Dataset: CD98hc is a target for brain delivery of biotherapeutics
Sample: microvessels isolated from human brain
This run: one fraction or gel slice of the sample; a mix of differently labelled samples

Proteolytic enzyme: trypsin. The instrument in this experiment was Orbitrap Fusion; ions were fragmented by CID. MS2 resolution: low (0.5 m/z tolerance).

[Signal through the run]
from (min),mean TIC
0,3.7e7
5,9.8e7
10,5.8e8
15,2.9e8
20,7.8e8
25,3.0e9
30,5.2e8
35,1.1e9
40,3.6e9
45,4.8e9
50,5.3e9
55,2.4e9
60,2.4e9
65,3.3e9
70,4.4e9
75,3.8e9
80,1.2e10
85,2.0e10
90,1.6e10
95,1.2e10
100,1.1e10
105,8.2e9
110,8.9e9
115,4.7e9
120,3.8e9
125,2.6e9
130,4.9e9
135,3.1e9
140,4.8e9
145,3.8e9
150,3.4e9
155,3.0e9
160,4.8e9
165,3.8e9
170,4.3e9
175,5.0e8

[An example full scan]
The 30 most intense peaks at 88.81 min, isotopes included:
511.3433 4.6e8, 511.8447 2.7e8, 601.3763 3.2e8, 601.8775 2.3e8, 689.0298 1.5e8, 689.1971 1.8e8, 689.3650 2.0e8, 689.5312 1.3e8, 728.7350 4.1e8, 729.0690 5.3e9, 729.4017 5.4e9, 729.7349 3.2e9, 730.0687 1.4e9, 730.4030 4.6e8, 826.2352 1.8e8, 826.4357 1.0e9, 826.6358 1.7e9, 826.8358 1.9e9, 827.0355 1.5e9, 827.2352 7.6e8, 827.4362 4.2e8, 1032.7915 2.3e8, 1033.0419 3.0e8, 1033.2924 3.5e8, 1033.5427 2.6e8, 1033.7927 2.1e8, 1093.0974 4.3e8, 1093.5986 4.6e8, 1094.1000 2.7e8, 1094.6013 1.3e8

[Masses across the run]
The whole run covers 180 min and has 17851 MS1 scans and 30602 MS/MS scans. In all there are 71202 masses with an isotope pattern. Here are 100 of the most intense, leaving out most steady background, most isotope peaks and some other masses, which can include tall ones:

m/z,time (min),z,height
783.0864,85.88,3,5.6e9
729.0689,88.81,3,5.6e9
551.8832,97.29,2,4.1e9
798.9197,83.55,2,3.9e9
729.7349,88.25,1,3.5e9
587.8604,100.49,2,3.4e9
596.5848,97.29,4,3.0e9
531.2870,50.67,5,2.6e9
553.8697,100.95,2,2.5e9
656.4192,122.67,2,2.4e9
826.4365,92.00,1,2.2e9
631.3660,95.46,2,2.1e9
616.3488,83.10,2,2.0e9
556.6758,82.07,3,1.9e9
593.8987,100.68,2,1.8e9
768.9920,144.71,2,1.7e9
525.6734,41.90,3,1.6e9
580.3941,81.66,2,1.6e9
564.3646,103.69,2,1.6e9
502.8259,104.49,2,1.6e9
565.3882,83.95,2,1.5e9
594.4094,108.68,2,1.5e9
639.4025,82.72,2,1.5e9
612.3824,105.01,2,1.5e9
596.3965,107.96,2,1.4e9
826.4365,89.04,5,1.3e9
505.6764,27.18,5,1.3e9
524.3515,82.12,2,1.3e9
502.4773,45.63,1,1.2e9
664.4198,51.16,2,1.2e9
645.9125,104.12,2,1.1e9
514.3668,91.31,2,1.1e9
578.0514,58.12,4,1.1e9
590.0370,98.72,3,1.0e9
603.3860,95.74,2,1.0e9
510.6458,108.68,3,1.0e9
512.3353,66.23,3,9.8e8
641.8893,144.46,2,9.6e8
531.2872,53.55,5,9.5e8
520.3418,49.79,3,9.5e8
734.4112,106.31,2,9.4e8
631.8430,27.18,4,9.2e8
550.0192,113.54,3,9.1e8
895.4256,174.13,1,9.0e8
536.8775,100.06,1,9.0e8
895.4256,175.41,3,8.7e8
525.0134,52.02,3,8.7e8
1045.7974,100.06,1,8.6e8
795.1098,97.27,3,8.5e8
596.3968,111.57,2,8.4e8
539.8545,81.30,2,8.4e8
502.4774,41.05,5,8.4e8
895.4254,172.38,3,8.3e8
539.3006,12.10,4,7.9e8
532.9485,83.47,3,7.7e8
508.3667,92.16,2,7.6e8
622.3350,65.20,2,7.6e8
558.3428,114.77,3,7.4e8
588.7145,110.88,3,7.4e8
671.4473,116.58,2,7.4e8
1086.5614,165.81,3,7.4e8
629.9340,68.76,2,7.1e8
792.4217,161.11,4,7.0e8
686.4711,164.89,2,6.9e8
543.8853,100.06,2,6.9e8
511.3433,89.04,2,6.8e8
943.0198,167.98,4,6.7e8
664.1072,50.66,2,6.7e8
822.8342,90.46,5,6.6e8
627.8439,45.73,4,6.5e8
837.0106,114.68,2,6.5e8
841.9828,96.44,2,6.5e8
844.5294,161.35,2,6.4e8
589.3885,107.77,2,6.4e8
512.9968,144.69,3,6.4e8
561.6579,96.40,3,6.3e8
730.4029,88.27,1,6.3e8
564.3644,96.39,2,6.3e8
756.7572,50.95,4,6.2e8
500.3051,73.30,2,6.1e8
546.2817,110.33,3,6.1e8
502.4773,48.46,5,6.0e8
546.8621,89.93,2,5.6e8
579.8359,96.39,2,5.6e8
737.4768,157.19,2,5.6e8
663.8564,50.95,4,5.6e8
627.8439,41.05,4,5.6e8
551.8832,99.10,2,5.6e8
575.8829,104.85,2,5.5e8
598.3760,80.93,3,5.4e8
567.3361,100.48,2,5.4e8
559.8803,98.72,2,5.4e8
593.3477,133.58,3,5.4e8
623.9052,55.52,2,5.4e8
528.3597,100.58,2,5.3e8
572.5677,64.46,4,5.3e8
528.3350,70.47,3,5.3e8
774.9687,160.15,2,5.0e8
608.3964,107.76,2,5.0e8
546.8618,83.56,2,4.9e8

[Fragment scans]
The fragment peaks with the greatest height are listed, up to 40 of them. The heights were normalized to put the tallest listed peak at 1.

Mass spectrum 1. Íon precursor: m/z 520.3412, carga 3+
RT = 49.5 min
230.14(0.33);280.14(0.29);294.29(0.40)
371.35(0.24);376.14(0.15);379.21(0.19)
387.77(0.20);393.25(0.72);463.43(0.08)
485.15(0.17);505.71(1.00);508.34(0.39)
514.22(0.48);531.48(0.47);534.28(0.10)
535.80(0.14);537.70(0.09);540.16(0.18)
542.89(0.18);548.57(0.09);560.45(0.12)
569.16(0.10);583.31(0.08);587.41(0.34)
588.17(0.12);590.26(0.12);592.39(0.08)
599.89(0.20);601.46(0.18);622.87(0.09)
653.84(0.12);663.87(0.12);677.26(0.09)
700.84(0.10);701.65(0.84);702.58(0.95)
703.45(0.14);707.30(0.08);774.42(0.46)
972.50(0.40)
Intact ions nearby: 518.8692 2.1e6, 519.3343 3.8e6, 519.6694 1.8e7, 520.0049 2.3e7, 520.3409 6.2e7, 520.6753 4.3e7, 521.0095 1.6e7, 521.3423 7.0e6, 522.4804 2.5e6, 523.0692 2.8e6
Candidate sequences: {"(tmt)-K(tmt)PTPSTLK(tmt)": "confident, 99%"}
Peak identities: 294.29 b1++, 376.14 y1, 387.77 y5++, 393.25 b3++, 485.15 b5++, 514.22 precursor-H2O+++, 535.80 b6++, 583.31 b7-H2O++, 587.41 b1, 590.26 y3, 592.39 b7++, 677.26 y4, 774.42 y5, 972.50 y7

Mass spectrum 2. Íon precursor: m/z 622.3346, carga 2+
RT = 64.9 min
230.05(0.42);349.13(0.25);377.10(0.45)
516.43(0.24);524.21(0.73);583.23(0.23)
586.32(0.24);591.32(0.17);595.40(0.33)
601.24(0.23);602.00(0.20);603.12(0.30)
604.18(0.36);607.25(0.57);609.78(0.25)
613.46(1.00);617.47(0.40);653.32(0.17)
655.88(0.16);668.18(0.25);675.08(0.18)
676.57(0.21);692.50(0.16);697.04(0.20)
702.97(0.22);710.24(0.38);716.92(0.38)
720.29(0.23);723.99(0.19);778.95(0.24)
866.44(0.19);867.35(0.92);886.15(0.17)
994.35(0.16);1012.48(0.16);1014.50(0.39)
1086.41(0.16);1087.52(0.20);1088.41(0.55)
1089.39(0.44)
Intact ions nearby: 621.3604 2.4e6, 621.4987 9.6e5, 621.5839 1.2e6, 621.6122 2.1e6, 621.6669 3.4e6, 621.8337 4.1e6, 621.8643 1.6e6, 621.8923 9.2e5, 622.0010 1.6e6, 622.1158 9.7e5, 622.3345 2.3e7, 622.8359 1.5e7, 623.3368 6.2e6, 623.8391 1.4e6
Candidate sequences: {"(tmt)-FFVSSSQGR": "probable, 95%"}
Peak identities: 349.13 a1, 377.10 b1, 524.21 b2, 595.40 a3, 613.46 precursor-H2O++, 710.24 b4, 720.29 y7, 866.44 b6-H2O, 867.35 y8, 994.35 b7-H2O, 1012.48 b7

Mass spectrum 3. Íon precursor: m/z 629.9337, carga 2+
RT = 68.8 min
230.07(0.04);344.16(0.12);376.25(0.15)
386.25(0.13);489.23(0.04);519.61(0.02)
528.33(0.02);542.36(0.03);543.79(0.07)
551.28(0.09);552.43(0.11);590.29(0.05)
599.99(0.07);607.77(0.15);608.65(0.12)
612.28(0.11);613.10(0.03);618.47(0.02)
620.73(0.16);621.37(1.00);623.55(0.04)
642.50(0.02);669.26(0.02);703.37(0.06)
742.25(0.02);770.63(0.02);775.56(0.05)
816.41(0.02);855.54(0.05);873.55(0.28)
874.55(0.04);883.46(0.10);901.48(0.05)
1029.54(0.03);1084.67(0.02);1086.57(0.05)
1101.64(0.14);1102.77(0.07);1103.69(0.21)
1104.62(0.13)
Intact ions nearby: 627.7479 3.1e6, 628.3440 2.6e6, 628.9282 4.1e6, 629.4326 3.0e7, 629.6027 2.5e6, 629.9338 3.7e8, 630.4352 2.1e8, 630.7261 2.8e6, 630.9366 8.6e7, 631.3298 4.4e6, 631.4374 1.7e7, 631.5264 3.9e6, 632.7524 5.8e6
Candidate sequences: {"(tmt)-RGILTLK(tmt)": "confident, 99%"}
Peak identities: 376.25 y1, 386.25 b1, 489.23 y2, 528.33 a3, 590.29 y3, 620.73 precursor-H2O++, 703.37 y4, 770.63 b5, 873.55 y6, 874.55 y6 13C, 883.46 b6

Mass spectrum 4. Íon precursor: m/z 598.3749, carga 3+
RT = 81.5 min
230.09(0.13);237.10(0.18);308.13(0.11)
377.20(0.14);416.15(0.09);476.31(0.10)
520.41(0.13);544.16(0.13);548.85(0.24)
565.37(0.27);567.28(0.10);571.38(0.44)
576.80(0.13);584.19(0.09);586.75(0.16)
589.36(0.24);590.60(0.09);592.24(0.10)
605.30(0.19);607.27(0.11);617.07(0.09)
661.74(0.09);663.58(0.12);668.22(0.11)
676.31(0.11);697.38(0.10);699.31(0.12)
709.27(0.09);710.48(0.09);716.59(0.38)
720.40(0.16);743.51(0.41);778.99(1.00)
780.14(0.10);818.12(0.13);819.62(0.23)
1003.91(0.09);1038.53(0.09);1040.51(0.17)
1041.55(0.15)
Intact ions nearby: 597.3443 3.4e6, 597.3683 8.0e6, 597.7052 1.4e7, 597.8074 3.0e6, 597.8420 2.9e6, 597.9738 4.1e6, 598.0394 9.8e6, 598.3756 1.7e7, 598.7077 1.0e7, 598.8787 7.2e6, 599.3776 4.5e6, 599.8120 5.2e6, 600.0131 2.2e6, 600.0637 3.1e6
Candidate sequences: {"VHAYIISYLK(tmt)K(tmt)": "confident, 99%"}
Peak identities: 237.10 b2, 308.13 b3, 548.85 y5++, 584.19 b5, 605.30 y6++, 697.38 b6, 716.59 y2-NH3, 743.51 y8++, 778.99 y9++

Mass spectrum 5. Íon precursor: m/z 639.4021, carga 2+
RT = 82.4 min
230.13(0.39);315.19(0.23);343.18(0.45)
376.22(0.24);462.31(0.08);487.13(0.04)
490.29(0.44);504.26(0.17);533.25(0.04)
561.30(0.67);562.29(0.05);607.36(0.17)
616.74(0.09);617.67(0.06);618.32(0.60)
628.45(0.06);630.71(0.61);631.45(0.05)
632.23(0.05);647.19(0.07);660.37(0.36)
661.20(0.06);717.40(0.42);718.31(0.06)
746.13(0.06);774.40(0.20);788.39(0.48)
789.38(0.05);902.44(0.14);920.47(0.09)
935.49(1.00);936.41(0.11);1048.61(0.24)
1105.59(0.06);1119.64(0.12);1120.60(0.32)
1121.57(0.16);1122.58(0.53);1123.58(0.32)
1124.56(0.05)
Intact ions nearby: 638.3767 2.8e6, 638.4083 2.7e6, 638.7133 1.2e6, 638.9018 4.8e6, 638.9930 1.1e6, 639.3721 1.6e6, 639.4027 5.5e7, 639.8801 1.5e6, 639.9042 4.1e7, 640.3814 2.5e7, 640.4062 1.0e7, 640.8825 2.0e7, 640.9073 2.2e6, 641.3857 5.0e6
Candidate sequences: {"(tmt)-LFAVNQK(tmt)": "confident, 99%"}
Peak identities: 315.19 a1, 343.18 b1, 376.22 y1, 462.31 a2, 487.13 y2-NH3, 490.29 b2, 504.26 y2, 533.25 a3, 561.30 b3, 562.29 b3 13C, 618.32 y3, 630.71 precursor-H2O++, 660.37 b4, 661.20 b4 13C, 717.40 y4, 718.31 y4 13C, 774.40 b5, 788.39 y5, 789.38 y5 13C, 902.44 b6, 935.49 y6, 936.41 y6 13C

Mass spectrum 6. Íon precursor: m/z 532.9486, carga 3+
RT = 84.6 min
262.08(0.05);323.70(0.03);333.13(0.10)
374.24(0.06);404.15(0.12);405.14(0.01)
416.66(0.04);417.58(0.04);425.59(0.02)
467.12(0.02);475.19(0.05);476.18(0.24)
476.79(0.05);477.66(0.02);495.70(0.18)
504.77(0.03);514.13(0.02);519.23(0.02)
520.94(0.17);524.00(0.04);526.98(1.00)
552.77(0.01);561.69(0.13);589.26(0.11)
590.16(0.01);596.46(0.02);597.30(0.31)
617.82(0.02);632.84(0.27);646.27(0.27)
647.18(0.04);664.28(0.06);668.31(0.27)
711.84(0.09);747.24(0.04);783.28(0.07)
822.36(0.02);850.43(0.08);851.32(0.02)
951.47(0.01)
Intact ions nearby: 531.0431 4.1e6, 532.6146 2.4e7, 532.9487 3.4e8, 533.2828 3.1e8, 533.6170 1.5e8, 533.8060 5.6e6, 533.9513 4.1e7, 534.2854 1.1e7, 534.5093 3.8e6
Candidate sequences: {"(tmt)-VFTSWTGGGAAASR": "confident, 99%"}
Peak identities: 262.08 y2, 323.70 y8++, 333.13 y3, 374.24 y9++, 404.15 y4, 405.14 y4 13C, 467.12 y10++, 475.19 y5, 476.18 b2, 495.70 b7-H2O++, 504.77 b7++, 526.98 precursor-H2O+++, 561.69 b9++ or y12++, 589.26 y7, 590.16 y7 13C, 597.30 b10++, 632.84 b11++, 646.27 y8, 647.18 y8 13C, 664.28 b4, 668.31 b12++, 711.84 b13++, 747.24 y9, 850.43 b5, 851.32 b5 13C, 951.47 b6

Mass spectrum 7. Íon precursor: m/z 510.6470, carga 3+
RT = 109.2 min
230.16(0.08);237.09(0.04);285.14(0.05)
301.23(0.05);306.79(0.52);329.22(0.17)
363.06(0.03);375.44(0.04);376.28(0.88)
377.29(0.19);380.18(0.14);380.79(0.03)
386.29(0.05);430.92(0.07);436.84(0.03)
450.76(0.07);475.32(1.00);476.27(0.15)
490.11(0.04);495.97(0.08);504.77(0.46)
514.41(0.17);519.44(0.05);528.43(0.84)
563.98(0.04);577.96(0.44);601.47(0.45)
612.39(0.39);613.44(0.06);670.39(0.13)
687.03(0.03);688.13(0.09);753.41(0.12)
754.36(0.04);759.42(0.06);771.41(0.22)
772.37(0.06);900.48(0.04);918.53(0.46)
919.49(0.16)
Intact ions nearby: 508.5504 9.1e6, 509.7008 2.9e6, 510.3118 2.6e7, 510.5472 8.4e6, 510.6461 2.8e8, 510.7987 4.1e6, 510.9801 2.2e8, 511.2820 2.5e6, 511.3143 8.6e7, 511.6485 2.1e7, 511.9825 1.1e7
Candidate sequences: {"(tmt)-VPPFTFHVK(tmt)": "confident, 99%"}
Peak identities: 301.23 a1, 306.79 y3++, 329.22 b1, 376.28 y1, 377.29 y1 13C, 380.18 y4++, 386.29 b5++, 430.92 y5++, 450.76 b6-H2O++, 475.32 y2, 476.27 y2 13C, 519.44 b7-H2O++, 528.43 b7++, 577.96 b8++, 601.47 y8++, 612.39 y3, 613.44 y3 13C, 670.39 b4, 753.41 b5-H2O, 754.36 b5-H2O 13C, 759.42 y4, 771.41 b5, 772.37 b5 13C, 900.48 b6-H2O, 918.53 b6, 919.49 b6 13C

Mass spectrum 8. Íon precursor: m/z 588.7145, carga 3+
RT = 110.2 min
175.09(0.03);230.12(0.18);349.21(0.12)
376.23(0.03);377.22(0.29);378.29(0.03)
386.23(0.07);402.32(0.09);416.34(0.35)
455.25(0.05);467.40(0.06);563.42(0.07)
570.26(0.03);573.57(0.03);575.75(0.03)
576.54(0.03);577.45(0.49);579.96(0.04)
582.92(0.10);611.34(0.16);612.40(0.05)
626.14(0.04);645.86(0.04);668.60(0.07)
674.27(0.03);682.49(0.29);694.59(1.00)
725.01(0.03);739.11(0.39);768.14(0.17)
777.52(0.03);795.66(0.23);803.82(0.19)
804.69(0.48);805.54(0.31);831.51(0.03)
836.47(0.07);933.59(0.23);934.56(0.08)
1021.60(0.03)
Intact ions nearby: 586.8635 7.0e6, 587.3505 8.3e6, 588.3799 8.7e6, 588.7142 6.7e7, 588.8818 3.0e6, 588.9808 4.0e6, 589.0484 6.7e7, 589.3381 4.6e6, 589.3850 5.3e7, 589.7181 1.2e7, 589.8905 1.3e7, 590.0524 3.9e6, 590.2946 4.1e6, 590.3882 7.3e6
Candidate sequences: {"(tmt)-FPK(tmt)PPQPIILR": "confident, 99%"}
Peak identities: 175.09 y1, 349.21 a1, 377.22 b1, 378.29 b1 13C, 416.34 b3++, 467.40 y8++, 577.45 b6++, 582.92 precursor-H2O+++, 611.34 y5, 612.40 y5 13C, 645.86 y9++, 682.49 b8++, 694.59 y10++, 739.11 b9++, 795.66 b10++, 831.51 b3, 836.47 y7, 933.59 y8, 934.56 y8 13C

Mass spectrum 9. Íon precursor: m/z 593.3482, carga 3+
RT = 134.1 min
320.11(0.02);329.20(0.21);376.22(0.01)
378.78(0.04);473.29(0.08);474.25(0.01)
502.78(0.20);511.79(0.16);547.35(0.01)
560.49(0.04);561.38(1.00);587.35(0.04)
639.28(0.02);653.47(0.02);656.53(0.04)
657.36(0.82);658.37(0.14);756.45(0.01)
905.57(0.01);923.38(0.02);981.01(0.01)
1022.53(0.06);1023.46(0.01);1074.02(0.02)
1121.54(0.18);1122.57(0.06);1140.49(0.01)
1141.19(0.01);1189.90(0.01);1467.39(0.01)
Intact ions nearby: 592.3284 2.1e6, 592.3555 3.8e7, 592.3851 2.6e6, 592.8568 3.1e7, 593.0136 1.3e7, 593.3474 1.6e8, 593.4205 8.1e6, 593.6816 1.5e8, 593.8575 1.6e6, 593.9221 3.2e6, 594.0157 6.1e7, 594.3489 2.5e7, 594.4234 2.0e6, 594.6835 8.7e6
Candidate sequences: {"(tmt)-IMNTFSVVPSPK(tmt)": "confident, 99%"}
Peak identities: 329.20 y4++, 376.22 y1, 378.78 y5++, 473.29 y2, 502.78 b7-H2O++, 511.79 b7++, 561.38 b8++, 657.36 y4, 658.37 y4 13C, 756.45 y5, 923.38 b6, 1022.53 b7, 1023.46 b7 13C, 1121.54 b8, 1122.57 b8 13C

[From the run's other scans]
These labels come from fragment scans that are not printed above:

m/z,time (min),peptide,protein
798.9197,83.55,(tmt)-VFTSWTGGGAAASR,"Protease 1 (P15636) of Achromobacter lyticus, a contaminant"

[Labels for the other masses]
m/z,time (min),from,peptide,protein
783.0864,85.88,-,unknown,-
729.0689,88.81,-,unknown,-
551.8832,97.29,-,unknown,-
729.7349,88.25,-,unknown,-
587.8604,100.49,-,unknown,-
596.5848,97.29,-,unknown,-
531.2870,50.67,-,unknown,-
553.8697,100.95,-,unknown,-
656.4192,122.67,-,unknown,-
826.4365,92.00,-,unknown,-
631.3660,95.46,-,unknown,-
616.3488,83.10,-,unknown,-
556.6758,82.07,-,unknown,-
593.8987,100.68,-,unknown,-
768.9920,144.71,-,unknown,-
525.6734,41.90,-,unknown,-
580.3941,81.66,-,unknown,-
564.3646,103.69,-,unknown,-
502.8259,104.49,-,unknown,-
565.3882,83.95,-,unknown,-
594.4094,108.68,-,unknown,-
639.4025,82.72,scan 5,(tmt)-LFAVNQK(tmt),LAMA2
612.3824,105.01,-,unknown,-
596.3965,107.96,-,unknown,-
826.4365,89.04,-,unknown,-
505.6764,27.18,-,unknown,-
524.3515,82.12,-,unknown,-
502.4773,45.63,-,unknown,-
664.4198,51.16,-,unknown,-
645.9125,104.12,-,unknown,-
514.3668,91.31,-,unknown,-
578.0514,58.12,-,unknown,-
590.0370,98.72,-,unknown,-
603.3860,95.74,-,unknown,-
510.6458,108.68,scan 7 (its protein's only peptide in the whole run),(tmt)-VPPFTFHVK(tmt),CAVIN1 (rests on one peptide)
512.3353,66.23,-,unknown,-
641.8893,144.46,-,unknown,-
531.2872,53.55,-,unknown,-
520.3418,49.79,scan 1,(tmt)-K(tmt)PTPSTLK(tmt),COL4A1
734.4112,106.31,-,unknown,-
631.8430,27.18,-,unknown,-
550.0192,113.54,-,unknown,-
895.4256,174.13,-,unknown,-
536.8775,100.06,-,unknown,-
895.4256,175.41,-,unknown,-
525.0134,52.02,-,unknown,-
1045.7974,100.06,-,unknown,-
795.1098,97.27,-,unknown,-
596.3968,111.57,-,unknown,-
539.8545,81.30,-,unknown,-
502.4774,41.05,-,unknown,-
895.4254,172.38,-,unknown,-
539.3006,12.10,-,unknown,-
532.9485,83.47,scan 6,(tmt)-VFTSWTGGGAAASR,"Protease 1 (P15636) of Achromobacter lyticus, a contaminant"
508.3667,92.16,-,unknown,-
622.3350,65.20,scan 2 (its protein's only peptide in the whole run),(tmt)-FFVSSSQGR,BSG (rests on one peptide)
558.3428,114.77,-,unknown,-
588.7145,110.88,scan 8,(tmt)-FPK(tmt)PPQPIILR,LAMA5
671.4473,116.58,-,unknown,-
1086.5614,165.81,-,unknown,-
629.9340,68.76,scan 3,(tmt)-RGILTLK(tmt),ACTG1 (or a close relative)
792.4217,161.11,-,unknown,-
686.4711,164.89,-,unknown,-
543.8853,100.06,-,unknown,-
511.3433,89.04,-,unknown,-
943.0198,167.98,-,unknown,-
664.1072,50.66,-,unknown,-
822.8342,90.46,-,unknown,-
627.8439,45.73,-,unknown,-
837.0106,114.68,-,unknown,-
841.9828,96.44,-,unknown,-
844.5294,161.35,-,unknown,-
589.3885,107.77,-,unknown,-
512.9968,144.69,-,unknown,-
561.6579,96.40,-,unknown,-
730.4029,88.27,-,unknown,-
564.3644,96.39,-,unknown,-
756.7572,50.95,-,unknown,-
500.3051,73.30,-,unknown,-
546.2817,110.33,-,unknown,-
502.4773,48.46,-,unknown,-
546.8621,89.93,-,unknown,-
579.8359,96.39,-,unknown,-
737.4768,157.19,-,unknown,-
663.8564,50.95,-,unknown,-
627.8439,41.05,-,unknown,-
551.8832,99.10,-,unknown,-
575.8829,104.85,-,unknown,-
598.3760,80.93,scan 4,VHAYIISYLK(tmt)K(tmt),EHD2 (or a close relative)
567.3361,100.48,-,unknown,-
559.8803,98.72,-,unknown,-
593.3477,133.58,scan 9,(tmt)-IMNTFSVVPSPK(tmt),TUBB3 (or a close relative)
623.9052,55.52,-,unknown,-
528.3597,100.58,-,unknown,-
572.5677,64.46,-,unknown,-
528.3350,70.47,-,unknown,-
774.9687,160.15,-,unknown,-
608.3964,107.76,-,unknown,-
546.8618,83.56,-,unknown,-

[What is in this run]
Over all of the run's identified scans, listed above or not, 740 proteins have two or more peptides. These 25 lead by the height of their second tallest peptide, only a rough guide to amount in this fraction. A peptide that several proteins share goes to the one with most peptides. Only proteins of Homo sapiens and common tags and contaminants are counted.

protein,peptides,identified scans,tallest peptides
"Collagen alpha-1(IV) chain (COL4A1, P02462)",7,29,9.5e8 8.3e8 9.2e7
"Collagen alpha-3(VI) chain (COL6A3, P12111)",21,40,9.7e8 4.9e8 4.2e8
"Tubulin beta-2A chain (TUBB2A, Q13885)",21,86,1.4e9 4.7e8 3.4e8
"Laminin subunit alpha-2 (LAMA2, P24043)",10,14,1.5e9 3.6e8 3.2e8
"Collagen alpha-1(XII) chain (COL12A1, Q99715)",6,9,4.1e8 3.2e8 1.8e8
"Laminin subunit alpha-5 (LAMA5, O15230)",18,32,7.4e8 3.1e8 2.5e8
"EH domain-containing protein 2 (EHD2, Q9NZN4)",7,10,5.4e8 3.1e8 5.3e7
"Actin, cytoplasmic 2 (ACTG1, P63261) (or a close relative)",10,15,7.1e8 2.7e8 1.2e7
"Laminin subunit beta-2 (LAMB2, P55268)",12,15,1.4e9 2.6e8 7.1e7
"Hemoglobin subunit beta (HBB, P68871)",3,5,3.0e8 2.4e8 1.3e8
"Collagen alpha-2(I) chain (COL1A2, P08123)",21,48,3.7e8 1.9e8 1.2e8
"Elastin (ELN, P15502)",5,12,3.1e8 1.8e8 8.6e7
"Non-selective voltage-gated ion channel VDAC2 (VDAC2, P45880)",3,4,2.0e8 1.7e8 3.7e6
"Aconitate hydratase, mitochondrial (ACO2, Q99798)",3,4,2.2e8 1.7e8 5.9e7
"Collagen alpha-1(I) chain (COL1A1, P02452)",25,57,1.9e8 1.5e8 1.5e8
"Filamin-A (FLNA, P21333)",9,14,3.6e8 1.4e8 7.7e7
"Mimecan (OGN, P20774)",2,2,2.1e8 1.4e8
"Albumin (ALB, P02769, Bos taurus), a common contaminant",32,63,1.3e8 1.3e8 7.9e7
"Isocitrate dehydrogenase [NADP], mitochondrial (IDH2, P48735)",6,8,1.3e8 1.3e8 2.3e7
"Moesin (MSN, P26038)",2,3,2.4e8 1.3e8
"Tripeptidyl-peptidase 1 (TPP1, O14773)",3,8,1.9e8 1.1e8 1.2e7
"Fibrinogen alpha chain (FGA, P02671)",8,17,1.0e8 1.0e8 2.6e7
"Pyruvate kinase PKM (PKM, P14618)",3,5,1.4e8 9.9e7 1.5e7
"Poly(rC)-binding protein 1 (PCBP1, Q15365)",2,3,1.1e8 9.9e7
"ATP synthase F(1) complex subunit beta, mitochondrial (ATP5F1B, P06576)",4,20,5.7e8 9.3e7 4.5e6